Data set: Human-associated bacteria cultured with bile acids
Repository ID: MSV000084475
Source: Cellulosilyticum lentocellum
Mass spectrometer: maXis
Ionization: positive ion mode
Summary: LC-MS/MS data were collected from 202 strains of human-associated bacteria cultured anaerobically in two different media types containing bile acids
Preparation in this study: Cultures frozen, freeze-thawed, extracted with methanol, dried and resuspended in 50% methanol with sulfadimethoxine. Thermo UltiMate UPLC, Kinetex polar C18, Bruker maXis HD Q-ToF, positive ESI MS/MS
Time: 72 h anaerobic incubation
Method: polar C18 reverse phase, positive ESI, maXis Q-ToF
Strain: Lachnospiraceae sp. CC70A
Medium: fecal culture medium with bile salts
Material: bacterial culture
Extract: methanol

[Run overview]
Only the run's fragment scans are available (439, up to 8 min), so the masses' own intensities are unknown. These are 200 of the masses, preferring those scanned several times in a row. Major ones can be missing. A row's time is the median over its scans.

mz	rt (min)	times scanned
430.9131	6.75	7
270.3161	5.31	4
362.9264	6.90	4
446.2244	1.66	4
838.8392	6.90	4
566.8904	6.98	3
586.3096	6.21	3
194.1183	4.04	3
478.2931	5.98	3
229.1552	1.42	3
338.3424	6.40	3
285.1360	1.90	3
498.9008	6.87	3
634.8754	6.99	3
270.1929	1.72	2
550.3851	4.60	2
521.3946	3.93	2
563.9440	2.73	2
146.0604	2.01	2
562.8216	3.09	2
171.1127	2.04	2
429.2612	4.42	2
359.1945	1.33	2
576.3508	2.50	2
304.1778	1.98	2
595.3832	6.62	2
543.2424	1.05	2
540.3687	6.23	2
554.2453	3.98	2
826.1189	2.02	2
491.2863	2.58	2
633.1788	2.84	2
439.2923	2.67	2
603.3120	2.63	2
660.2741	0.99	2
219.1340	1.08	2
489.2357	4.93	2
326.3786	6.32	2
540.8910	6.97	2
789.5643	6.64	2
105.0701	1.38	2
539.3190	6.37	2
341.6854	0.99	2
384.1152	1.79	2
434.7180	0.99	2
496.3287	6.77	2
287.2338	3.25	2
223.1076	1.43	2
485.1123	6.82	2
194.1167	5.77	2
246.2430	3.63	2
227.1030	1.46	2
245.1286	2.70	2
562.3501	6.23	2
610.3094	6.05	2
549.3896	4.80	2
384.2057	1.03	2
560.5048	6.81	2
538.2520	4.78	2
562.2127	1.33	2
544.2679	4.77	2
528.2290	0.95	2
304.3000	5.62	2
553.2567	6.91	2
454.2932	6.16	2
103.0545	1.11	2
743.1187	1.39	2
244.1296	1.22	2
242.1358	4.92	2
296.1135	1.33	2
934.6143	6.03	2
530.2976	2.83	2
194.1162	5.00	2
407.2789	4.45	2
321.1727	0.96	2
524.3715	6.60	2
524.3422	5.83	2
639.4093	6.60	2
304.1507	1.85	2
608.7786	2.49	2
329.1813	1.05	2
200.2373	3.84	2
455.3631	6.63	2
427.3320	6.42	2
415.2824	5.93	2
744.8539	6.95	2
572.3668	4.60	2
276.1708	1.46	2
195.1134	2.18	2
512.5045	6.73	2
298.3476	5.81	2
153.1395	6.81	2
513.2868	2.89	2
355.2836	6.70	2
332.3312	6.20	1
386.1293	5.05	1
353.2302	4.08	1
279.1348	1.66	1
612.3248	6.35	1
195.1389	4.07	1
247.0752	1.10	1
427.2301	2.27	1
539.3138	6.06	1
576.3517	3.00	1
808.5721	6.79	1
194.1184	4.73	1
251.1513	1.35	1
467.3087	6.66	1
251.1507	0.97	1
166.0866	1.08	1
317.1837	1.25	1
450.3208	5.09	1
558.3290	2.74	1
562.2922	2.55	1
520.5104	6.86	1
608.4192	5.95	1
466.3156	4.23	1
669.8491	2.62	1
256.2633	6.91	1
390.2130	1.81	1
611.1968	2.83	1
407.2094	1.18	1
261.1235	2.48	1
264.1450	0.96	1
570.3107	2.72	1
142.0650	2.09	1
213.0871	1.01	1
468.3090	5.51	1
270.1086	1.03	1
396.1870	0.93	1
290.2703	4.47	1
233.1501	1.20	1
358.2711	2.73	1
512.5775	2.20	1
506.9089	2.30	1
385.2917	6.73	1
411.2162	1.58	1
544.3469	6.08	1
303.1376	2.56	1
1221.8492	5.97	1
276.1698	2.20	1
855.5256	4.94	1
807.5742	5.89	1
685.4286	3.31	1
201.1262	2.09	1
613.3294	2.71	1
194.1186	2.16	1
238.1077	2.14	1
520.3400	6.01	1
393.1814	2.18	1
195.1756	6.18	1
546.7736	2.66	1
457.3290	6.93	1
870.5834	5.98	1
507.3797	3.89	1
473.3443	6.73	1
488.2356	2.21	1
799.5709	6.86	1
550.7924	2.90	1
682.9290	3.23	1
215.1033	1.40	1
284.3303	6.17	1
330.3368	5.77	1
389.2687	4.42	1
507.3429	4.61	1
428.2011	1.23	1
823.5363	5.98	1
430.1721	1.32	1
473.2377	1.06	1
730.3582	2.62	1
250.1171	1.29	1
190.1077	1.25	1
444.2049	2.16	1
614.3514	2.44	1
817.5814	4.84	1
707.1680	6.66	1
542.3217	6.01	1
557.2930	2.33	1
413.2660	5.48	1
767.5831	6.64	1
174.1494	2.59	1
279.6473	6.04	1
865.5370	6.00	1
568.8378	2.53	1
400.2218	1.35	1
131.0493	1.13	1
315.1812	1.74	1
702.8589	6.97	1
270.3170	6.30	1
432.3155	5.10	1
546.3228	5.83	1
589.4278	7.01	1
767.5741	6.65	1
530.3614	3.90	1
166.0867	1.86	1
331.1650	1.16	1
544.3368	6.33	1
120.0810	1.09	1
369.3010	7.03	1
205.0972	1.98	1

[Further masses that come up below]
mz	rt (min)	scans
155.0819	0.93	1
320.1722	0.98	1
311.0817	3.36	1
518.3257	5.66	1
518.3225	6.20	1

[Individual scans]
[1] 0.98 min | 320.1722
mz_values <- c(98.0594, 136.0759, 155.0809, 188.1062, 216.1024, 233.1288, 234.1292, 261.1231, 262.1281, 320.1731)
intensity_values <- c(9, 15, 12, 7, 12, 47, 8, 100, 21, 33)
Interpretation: [M+H]+ of C15H21N5O3; a weak lead is N=C(N)NCCCC1NC(=O)C(Cc2ccc(O)cc2)NC1=O or something close to it. (p = 0.67).
Annotated peaks:
136.0759 C8H10NO+
155.0809 C5H9N5O+•
216.1024 C13H14NO2+
233.1288 C13H17N2O2+ loss of C2H5N3O
261.1231 C14H17N2O3+ loss of CH5N3
320.1731 C15H22N5O3+ (precursor)

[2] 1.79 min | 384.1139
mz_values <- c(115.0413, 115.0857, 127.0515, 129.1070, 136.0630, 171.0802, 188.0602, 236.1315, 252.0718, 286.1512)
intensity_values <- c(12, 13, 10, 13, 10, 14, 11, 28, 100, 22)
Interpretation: [M+H]+ of C14H17N5O8, probably S-N6-succinyladenosine, O=C(O)CC(Nc1ncnc2c1ncn2C1OC(CO)C(O)C1O)C(=O)O. This scan alone may not settle the call. (p = 0.79).
Ranked candidates for C14H17N5O8 [M+H]+:
S-N6-succinyladenosine, O=C(O)CC(Nc1ncnc2c1ncn2C1OC(CO)C(O)C1O)C(=O)O, p=79%
not listed, p=21%
Annotated peaks:
115.0413 C8H5N+•
127.0515 C5H7N2O2+
136.0630 C5H6N5+ protonated adenine
252.0718 C8H14NO8+

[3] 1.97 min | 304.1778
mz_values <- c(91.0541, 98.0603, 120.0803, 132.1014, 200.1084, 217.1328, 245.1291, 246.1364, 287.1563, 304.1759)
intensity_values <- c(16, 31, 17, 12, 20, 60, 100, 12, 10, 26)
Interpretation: Likely N=C(N)NCCCC1NC(=O)C(Cc2ccccc2)NC1=O or a close isomer (C15H21N5O2, [M+H]+). (p = 0.73).
Annotated peaks:
91.0541 C7H7+
98.0603 C5H8NO+
120.0803 C8H10N+
132.1014 C6H14NO2+
200.1084 C13H14NO+
217.1328 C11H15N5+•
245.1291 C14H17N2O2+ loss of CH5N3
246.1364 C12H16N5O+ loss of C3H6O
304.1759 C15H22N5O2+ (precursor)

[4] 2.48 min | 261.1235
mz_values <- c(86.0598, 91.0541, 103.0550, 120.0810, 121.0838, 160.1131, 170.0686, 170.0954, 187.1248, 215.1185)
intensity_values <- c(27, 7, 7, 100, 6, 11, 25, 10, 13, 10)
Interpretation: [M+H]+ of C14H16N2O3; best candidate, uncertain: cyclo(Phe-4-Hyp), O=C1C(Cc2ccccc2)N=C(O)C2CC(O)CN12. (p = 0.54). Class: Carboxylic acids and derivatives.
Ranked candidates for C14H16N2O3 [M+H]+:
cyclo(Phe-4-Hyp), O=C1C(Cc2ccccc2)N=C(O)C2CC(O)CN12, p=54%
cyclo(-L-Phe-D-6-Hyp), O=C1C(Cc2ccccc2)N=C(O)C2(O)CCCN12, p=12%
3S-hydroxylcyclo(S-Pro-S-Phe), O=C1NC(Cc2ccccc2)C(=O)N2C(O)CCC12, p=7%
O=C1NC(Cc2ccccc2)C(=O)N2CCC(O)C12, p=4%
not listed, p=23%
Annotated peaks:
86.0598 C4H8NO+
91.0541 C7H7+
103.0550 C8H7+
120.0810 C8H10N+
160.1131 C11H14N+
170.0686 C7H10N2O3+•
215.1185 C13H15N2O+ loss of CH2O2

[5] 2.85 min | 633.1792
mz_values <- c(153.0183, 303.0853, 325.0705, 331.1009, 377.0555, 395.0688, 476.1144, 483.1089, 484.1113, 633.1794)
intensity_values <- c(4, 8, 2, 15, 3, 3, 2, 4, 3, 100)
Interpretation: Likely Hesperidin, COc1ccc(C2CC(=O)c3c(O)cc(OC4OC(COC5OC(C)C(O)C(O)C5O)C(O)C(O)C4O)cc3O2)cc1O or a close isomer (C28H34O15, [M+Na]+). (p = 0.88).
Ranked candidates for C28H34O15 [M+Na]+:
Hesperidin, COc1ccc(C2CC(=O)c3c(O)cc(OC4OC(COC5OC(C)C(O)C(O)C5O)C(O)C(O)C4O)cc3O2)cc1O, p=30%
Neohesperidin, COc1ccc(C2CC(=O)c3c(O)cc(OC4OC(CO)C(O)C(O)C4OC4OC(C)C(O)C(O)C4O)cc3O2)cc1O, p=10%
COc1cc(C2CC(=O)c3c(O)cc(OC4OC(CO)C(O)C(O)C4OC4OC(C)C(O)C(O)C4O)cc3O2)ccc1O, p=4%
not listed, p=56%
Annotated peaks:
153.0183 C7H5O4+
303.0853 C14H16NaO6+
331.1009 C12H20NaO9+
633.1794 C28H34NaO15+ (precursor)

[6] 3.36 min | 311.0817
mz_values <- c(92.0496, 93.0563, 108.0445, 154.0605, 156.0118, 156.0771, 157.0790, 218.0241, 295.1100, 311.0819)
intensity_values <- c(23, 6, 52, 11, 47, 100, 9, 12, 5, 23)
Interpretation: [M+H]+ of C12H14N4O4S, probably Sulfadimethoxine, COc1cc(NS(=O)(=O)c2ccc(N)cc2)nc(OC)n1. (p = 0.78). Class: Benzene and substituted derivatives.
Ranked candidates for C12H14N4O4S [M+H]+:
Sulfadimethoxine, COc1cc(NS(=O)(=O)c2ccc(N)cc2)nc(OC)n1, p=78%
sulphamoprine, COc1cc(OC)nc(NS(=O)(=O)c2ccc(N)cc2)n1, p=9%
Sulfadoxine, COc1ncnc(NS(=O)(=O)c2ccc(N)cc2)c1OC, p=5%
not listed, p=8%
Annotated peaks:
92.0496 C6H6N+
108.0445 C6H6NO+
156.0118 C6H6NO2S+
156.0771 C6H10N3O2+
218.0241 C6H8N3O4S+ loss of C6H7N
311.0819 C12H15N4O4S+ (precursor)

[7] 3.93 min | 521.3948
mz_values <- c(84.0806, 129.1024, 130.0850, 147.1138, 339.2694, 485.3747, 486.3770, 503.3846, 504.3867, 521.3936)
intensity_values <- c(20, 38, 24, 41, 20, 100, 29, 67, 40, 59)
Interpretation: [M+H]+ of Lys-DCA (C30H52N2O5); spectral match. CC(CCC(=O)NC(CCCCN)C(=O)O)C1CCC2C3CCC4CC(O)CCC4(C)C3CC(O)C12C The spectrum does not separate it from Lys-HDCA (CC(CCC(=O)NC(CCCCN)C(=O)O)C1CCC2C3CC(O)C4CC(O)CCC4(C)C3CCC12C).
Annotated peaks:
84.0806 C5H10N+
129.1024 C6H13N2O+
147.1138 C6H15N2O2+
485.3747 C30H49N2O3+ loss of 2 H2O
503.3846 C30H51N2O4+ loss of H2O
521.3936 C30H53N2O5+ (precursor)

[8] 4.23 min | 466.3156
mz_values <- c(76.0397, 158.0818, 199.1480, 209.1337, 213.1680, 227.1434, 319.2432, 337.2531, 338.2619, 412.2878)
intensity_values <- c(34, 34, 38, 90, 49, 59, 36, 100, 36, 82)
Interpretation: Tentative: glycocholic acid (C26H43NO6, [M+H]+), CC(CCC(=O)NCC(=O)O)C1CCC2C3C(O)CC4CC(O)CCC4(C)C3CC(O)C12C, or a close isomer.
Annotated peaks:
76.0397 C2H6NO2+
158.0818 C7H12NO3+
199.1480 C15H19+
209.1337 C16H17+
227.1434 C16H19O+
319.2432 C24H31+
337.2531 C24H33O+
412.2878 C26H38NO3+ loss of 3 H2O

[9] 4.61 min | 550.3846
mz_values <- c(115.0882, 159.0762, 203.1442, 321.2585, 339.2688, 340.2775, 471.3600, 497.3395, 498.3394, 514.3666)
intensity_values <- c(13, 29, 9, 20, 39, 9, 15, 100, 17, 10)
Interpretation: Formula C30H51N3O6, ion [M+H]+. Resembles Citrulline-DCA (CC(CCC(=O)NC(CCCNC(N)=O)C(=O)O)C1CCC2C3CCC4CC(O)CCC4(C)C3CC(O)C12C) but not peak for peak; possibly an isomer. Could also be Citrulline-UDCA (CC(CCC(=O)NC(CCCNC(N)=O)C(=O)O)C1CCC2C3C(O)CC4CC(O)CCC4(C)C3CCC12C).
Annotated peaks:
159.0762 C6H11N2O3+
203.1442 C14H19O+
339.2688 C24H35O+
471.3600 C29H47N2O3+ loss of CH5NO3
497.3395 C30H45N2O4+ loss of 2 H2O + NH3
514.3666 C30H48N3O4+ loss of 2 H2O

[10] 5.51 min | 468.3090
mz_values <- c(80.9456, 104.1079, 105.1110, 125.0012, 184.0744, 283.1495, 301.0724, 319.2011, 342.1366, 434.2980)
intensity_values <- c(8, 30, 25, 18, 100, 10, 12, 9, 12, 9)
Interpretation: Level 3: LPC 14:0 | C22H46NO7P | [M+H]+. The spectrum gives chain length, not branching or attachment site.
Annotated peaks:
104.1079 C5H14NO+
184.0744 C5H15NO4P+

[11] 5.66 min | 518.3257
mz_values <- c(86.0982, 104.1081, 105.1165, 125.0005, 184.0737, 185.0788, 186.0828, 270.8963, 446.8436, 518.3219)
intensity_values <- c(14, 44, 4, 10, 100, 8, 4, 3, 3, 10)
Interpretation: Level 3: LPC 18:3 | C26H48NO7P | [M+H]+.
Annotated peaks:
104.1081 C5H14NO+
125.0005 C2H6O4P+
184.0737 C5H15NO4P+
518.3219 C26H49NO7P+ (precursor)

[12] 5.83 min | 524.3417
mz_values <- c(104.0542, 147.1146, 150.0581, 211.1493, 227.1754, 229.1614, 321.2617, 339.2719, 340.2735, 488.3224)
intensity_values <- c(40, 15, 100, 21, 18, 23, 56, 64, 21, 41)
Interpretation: [M+H]+ of C29H49NO5S; a weak lead is Met-DCA, CSCCC(NC(=O)CCC(C)C1CCC2C3CCC4CC(O)CCC4(C)C3CC(O)C12C)C(=O)O or something close to it. (p = 0.66). Class: Steroids and steroid derivatives.
Ranked candidates for C29H49NO5S [M+H]+:
Met-DCA, CSCCC(NC(=O)CCC(C)C1CCC2C3CCC4CC(O)CCC4(C)C3CC(O)C12C)C(=O)O, p=24%
Met-CDCA, CSCCC(NC(=O)CCC(C)C1CCC2C3C(O)CC4CC(O)CCC4(C)C3CCC12C)C(=O)O, p=11%
not listed, p=65%
Annotated peaks:
150.0581 C5H12NO2S+
211.1493 C16H19+
229.1614 C13H25OS+
321.2617 C21H37S+
339.2719 C21H39OS+
488.3224 C29H46NO3S+ loss of 2 H2O

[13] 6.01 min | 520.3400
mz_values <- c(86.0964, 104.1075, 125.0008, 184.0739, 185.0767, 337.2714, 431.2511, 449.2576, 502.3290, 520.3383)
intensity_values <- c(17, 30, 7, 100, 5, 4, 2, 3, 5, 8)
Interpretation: Fragments are those of a lysophosphatidylcholine. Mass fits LPC 18:2, C26H50NO7P, as [M+H]+.
Annotated peaks:
86.0964 C5H12N+
104.1075 C5H14NO+
125.0008 C2H6O4P+
184.0739 C5H15NO4P+
502.3290 C26H49NO6P+ loss of H2O
520.3383 C26H51NO7P+ (precursor)

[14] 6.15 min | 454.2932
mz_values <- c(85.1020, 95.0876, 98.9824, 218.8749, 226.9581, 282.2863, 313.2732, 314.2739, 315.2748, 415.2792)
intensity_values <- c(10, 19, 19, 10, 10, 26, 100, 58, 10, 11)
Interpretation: lysophosphatidylethanolamine; LPE 16:0; C21H44NO7P; [M+H]+.
Annotated peaks:
85.1020 C6H13+
313.2732 C19H37O3+

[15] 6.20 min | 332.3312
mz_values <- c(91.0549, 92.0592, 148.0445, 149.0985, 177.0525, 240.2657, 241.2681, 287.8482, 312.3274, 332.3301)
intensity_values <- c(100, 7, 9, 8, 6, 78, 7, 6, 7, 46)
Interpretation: [M]+ of C23H42N; a weak lead is Benzyl-dimethyl-tetradecylammonium, CCCCCCCCCCCCCC[N+](C)(C)Cc1ccccc1 or something close to it. (p = 0.54). Class: Benzene and substituted derivatives. This scan alone may not settle the call.
Annotated peaks:
91.0549 C7H7+
332.3301 C23H42N+ (precursor)

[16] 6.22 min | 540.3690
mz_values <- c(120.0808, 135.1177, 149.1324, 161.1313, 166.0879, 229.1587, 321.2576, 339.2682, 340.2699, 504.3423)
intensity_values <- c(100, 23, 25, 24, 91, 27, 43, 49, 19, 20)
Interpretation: [M+H]+ of C33H49NO5; best candidate, uncertain: Phe-DCA, CC(CCC(=O)NC(Cc1ccccc1)C(=O)O)C1CCC2C3CCC4CC(O)CCC4(C)C3CC(O)C12C. (p = 0.69). Class: Steroids and steroid derivatives.
Ranked candidates for C33H49NO5 [M+H]+:
Phe-DCA, CC(CCC(=O)NC(Cc1ccccc1)C(=O)O)C1CCC2C3CCC4CC(O)CCC4(C)C3CC(O)C12C, p=69%
Phenylalanine conjugated chenodeoxycholic acid, CC(CCC(=O)NC(Cc1ccccc1)C(=O)O)C1CCC2C3C(O)CC4CC(O)CCC4(C)C3CCC12C, p=4%
not listed, p=27%
Annotated peaks:
120.0808 C8H10N+
135.1177 C10H15+
149.1324 C11H17+
229.1587 C16H21O+
321.2576 C24H33+
339.2682 C24H35O+

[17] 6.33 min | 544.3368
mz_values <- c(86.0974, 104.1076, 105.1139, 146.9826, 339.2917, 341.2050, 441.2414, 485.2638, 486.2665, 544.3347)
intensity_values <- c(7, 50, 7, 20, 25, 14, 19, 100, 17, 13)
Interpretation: C26H52NO7P, [M+Na]+: LPC 18:1 or an isomer (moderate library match). Compound class: lysophosphatidylcholine.
Annotated peaks:
86.0974 C5H12N+
104.1076 C5H14NO+
146.9826 C2H5NaO4P+
339.2917 C21H39O3+
485.2638 C23H43NaO7P+ loss of C3H9N
544.3347 C26H52NNaO7P+ (precursor)

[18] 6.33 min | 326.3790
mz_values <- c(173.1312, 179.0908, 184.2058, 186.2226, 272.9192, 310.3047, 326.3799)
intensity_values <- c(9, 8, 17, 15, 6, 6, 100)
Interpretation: [M]+ of C22H48N; a weak lead is Didecyl-dimethylammonium, CCCCCCCCCC[N+](C)(C)CCCCCCCCCC or something close to it. (p = 0.62). Class: Organonitrogen compounds.
Annotated peaks:
184.2058 C12H26N+
186.2226 C12H28N+
326.3799 C22H48N+ (precursor)

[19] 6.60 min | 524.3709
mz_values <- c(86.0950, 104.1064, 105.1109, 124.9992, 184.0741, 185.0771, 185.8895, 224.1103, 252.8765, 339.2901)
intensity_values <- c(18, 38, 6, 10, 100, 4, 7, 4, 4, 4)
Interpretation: Lipid: LPC 18:0 (C26H54NO7P, [M+H]+).
Annotated peaks:
104.1064 C5H14NO+
124.9992 C2H6O4P+
184.0741 C5H15NO4P+

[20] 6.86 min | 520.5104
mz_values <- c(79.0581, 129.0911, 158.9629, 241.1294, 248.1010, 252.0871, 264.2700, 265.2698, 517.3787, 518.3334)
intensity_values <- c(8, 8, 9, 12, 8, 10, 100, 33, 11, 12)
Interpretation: ceramide; Cer 18:1;O2/16:0; C34H67NO3; [M+H-H2O]+.
Annotated peaks:
129.0911 C7H13O2+
264.2700 C18H34N+

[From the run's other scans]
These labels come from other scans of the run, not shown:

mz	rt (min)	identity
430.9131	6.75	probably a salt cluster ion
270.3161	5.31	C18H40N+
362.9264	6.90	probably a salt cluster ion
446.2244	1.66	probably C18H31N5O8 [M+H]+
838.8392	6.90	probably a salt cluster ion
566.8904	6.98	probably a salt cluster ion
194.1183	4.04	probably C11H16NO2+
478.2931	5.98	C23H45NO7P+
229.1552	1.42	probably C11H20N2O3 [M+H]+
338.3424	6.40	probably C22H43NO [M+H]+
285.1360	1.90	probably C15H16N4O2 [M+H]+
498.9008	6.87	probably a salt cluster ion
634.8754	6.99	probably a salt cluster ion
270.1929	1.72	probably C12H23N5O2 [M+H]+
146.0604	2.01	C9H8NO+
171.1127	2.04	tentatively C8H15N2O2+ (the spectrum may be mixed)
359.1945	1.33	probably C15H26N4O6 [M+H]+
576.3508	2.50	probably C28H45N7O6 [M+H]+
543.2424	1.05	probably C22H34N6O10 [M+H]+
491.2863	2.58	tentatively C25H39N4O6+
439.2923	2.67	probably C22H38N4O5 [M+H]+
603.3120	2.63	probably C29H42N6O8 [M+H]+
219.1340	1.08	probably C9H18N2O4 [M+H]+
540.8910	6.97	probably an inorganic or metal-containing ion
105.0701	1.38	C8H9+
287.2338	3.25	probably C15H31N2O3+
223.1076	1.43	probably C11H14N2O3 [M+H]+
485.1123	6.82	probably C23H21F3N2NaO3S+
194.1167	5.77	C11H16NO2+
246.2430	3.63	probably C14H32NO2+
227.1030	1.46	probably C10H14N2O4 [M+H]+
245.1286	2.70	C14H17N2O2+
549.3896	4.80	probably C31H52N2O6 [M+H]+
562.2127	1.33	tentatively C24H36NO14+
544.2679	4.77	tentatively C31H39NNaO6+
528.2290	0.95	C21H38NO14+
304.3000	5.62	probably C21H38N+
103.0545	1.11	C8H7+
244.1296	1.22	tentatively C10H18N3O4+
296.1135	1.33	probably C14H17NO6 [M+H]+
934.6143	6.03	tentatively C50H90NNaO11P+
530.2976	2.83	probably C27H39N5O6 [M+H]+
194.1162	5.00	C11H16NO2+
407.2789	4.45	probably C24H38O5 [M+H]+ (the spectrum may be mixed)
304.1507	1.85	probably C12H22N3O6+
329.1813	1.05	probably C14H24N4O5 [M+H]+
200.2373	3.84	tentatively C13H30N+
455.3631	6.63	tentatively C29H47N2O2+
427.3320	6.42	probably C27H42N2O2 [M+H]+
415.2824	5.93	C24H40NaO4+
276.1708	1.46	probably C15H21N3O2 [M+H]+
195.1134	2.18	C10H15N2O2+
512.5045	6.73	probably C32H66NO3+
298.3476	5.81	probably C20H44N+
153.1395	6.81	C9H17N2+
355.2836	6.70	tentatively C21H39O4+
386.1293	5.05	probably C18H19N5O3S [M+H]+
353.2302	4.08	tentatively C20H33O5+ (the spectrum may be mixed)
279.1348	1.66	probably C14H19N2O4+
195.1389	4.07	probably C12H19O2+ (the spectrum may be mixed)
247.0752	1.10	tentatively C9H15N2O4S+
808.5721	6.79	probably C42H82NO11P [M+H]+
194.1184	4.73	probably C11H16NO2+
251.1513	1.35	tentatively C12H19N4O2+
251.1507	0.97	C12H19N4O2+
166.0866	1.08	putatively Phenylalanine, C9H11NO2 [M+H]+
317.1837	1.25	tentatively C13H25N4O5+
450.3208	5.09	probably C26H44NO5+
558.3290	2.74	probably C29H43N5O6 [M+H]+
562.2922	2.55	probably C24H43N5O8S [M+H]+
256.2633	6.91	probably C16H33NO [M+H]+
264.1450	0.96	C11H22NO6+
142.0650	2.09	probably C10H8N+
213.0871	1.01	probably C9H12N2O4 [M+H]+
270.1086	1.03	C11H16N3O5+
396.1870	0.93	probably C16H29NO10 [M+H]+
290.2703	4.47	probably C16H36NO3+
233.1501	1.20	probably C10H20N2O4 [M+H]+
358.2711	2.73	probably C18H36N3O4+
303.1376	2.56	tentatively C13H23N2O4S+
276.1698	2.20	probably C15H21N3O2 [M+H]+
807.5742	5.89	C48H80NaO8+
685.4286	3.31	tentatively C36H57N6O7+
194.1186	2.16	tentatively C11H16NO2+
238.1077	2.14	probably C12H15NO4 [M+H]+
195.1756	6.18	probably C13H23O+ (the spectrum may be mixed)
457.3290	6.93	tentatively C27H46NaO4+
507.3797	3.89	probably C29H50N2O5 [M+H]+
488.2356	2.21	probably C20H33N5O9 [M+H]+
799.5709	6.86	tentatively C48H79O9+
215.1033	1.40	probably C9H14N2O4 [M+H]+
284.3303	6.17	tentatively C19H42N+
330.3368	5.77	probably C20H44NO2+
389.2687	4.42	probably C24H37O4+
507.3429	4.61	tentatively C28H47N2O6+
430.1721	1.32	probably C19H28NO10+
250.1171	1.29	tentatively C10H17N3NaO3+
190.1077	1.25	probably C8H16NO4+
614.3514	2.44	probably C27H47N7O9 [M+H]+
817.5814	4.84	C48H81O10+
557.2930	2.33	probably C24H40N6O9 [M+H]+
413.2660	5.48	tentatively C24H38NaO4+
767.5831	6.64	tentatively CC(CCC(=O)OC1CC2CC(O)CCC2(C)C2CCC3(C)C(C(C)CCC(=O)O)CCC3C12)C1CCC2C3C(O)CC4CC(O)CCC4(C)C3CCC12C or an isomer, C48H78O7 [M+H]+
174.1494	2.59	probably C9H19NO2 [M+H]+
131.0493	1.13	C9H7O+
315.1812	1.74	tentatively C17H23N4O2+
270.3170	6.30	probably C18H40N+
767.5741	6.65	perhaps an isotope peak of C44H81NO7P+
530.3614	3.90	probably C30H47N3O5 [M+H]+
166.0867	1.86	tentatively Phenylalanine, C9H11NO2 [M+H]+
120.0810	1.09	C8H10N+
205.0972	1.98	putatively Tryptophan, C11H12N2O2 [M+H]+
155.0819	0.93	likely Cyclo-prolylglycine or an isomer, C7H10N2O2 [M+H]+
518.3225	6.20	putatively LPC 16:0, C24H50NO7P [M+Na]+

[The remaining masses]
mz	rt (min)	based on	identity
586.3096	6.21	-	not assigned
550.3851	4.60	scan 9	tentatively Citrulline-DCA or an isomer, C30H51N3O6 [M+H]+
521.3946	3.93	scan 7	putatively Lys-DCA or an isomer, C30H52N2O5 [M+H]+
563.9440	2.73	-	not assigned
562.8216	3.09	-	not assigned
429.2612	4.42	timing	probably [M+Na]+ of the molecule that gives 407.2789 (C24H38O5)
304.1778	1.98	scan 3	likely N=C(N)NCCCC1NC(=O)C(Cc2ccccc2)NC1=O or an isomer, C15H21N5O2 [M+H]+
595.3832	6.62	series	likely an ethoxylated polymer, one of a series 44.026 Da apart in neutral mass
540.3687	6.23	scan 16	tentatively Phe-DCA, C33H49NO5 [M+H]+
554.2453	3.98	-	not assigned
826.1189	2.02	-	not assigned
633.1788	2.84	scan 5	likely Hesperidin or an isomer, C28H34O15 [M+Na]+
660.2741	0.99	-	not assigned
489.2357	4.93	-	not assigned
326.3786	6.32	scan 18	tentatively Didecyl-dimethylammonium or an isomer, C22H48N [M]+, usually a lab contaminant
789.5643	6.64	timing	probably [M+Na]+ of the molecule that gives 767.5831 (C48H78O7)
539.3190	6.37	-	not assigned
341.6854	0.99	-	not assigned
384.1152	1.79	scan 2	likely S-N6-succinyladenosine, C14H17N5O8 [M+H]+
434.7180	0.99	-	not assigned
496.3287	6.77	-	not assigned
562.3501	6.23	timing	probably [M+Na]+ of the molecule that gives 540.3687 (tentatively Phe-DCA)
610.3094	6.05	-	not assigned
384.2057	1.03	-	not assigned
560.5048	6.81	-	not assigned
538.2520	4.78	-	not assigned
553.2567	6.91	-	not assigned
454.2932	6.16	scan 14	LPE 16:0, C21H44NO7P [M+H]+
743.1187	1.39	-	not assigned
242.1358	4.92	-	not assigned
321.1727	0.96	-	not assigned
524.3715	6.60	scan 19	LPC 18:0, C26H54NO7P [M+H]+
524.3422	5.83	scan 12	tentatively Met-DCA or an isomer, C29H49NO5S [M+H]+
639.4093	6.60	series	likely an ethoxylated polymer, one of a series 44.026 Da apart in neutral mass
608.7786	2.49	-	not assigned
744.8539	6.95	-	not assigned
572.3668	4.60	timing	probably [M+Na]+ of the molecule that gives 550.3851 (tentatively Citrulline-DCA or an isomer)
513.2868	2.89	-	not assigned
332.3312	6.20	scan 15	tentatively Benzyl-dimethyl-tetradecylammonium or an isomer, C23H42N [M]+, usually a lab contaminant
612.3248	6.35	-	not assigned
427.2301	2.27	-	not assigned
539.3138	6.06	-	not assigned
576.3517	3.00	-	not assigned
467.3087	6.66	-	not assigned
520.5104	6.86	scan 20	Cer 18:1;O2/16:0, C34H67NO3 [M+H-H2O]+
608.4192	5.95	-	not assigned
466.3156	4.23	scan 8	tentatively glycocholic acid or an isomer, C26H43NO6 [M+H]+
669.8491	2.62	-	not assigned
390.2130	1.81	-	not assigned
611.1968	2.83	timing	probably [M+H]+ of the molecule that gives 633.1788 (likely Hesperidin or an isomer)
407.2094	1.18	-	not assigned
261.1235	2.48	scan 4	tentatively cyclo(Phe-4-Hyp), C14H16N2O3 [M+H]+
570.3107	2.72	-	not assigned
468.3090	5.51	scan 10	LPC 14:0, C22H46NO7P [M+H]+
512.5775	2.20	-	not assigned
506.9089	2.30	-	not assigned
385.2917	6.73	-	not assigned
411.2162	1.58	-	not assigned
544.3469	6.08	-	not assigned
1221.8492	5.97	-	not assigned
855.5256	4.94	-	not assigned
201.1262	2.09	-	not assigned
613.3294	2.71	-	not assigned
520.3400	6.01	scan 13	LPC 18:2, C26H50NO7P [M+H]+
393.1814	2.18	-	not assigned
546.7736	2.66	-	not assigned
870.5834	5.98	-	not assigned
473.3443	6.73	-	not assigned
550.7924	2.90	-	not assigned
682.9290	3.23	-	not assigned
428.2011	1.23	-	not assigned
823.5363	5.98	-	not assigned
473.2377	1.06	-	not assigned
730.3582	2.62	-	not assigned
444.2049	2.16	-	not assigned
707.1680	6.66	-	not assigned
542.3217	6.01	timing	probably [M+Na]+ of the molecule that gives 520.3400 (LPC 18:2)
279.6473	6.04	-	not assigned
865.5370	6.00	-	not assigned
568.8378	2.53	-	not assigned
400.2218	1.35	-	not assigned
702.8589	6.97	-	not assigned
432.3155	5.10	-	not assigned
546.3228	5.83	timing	probably [M+Na]+ of the molecule that gives 524.3422 (tentatively Met-DCA or an isomer)
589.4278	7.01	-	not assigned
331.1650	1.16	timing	probably [2M+H]+ of the molecule that gives 166.0866 (putatively Phenylalanine)
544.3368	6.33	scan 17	tentatively LPC 18:1 or an isomer, C26H52NO7P [M+Na]+
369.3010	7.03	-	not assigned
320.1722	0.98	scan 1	tentatively N=C(N)NCCCC1NC(=O)C(Cc2ccc(O)cc2)NC1=O or an isomer, C15H21N5O3 [M+H]+
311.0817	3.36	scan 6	likely Sulfadimethoxine, C12H14N4O4S [M+H]+, often an added standard
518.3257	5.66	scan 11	LPC 18:3, C26H48NO7P [M+H]+

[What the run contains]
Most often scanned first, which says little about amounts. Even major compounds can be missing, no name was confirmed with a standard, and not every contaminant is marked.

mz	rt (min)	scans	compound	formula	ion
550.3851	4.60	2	tentatively Citrulline-DCA or an isomer	C30H51N3O6	[M+H]+
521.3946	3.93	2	putatively Lys-DCA or an isomer	C30H52N2O5	[M+H]+
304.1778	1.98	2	likely N=C(N)NCCCC1NC(=O)C(Cc2ccccc2)NC1=O or an isomer	C15H21N5O2	[M+H]+
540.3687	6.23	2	tentatively Phe-DCA	C33H49NO5	[M+H]+
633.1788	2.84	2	likely Hesperidin or an isomer	C28H34O15	[M+Na]+
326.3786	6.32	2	tentatively Didecyl-dimethylammonium or an isomer, usually a lab contaminant	C22H48N	[M]+
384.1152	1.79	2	likely S-N6-succinyladenosine	C14H17N5O8	[M+H]+
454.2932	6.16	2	LPE 16:0	C21H44NO7P	[M+H]+
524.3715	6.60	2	LPC 18:0	C26H54NO7P	[M+H]+
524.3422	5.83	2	tentatively Met-DCA or an isomer	C29H49NO5S	[M+H]+
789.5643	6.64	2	tentatively CC(CCC(=O)OC1CC2CC(O)CCC2(C)C2CCC3(C)C(C(C)CCC(=O)O)CCC3C12)C1CCC2C3C(O)CC4CC(O)CCC4(C)C3CCC12C or an isomer	C48H78O7	probably [M+Na]+
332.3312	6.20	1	tentatively Benzyl-dimethyl-tetradecylammonium or an isomer, usually a lab contaminant	C23H42N	[M]+
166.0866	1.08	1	putatively Phenylalanine	C9H11NO2	[M+H]+
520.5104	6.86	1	Cer 18:1;O2/16:0	C34H67NO3	[M+H-H2O]+
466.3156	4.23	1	tentatively glycocholic acid or an isomer	C26H43NO6	[M+H]+
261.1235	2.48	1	tentatively cyclo(Phe-4-Hyp)	C14H16N2O3	[M+H]+
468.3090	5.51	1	LPC 14:0	C22H46NO7P	[M+H]+
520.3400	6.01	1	LPC 18:2	C26H50NO7P	[M+H]+
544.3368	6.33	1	tentatively LPC 18:1 or an isomer	C26H52NO7P	[M+Na]+
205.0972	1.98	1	putatively Tryptophan	C11H12N2O2	[M+H]+
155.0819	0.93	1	likely Cyclo-prolylglycine or an isomer	C7H10N2O2	[M+H]+
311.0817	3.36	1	likely Sulfadimethoxine, often an added standard	C12H14N4O4S	[M+H]+
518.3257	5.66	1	LPC 18:3	C26H48NO7P	[M+H]+
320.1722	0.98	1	tentatively N=C(N)NCCCC1NC(=O)C(Cc2ccc(O)cc2)NC1=O or an isomer	C15H21N5O3	[M+H]+
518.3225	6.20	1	putatively LPC 16:0	C24H50NO7P	[M+Na]+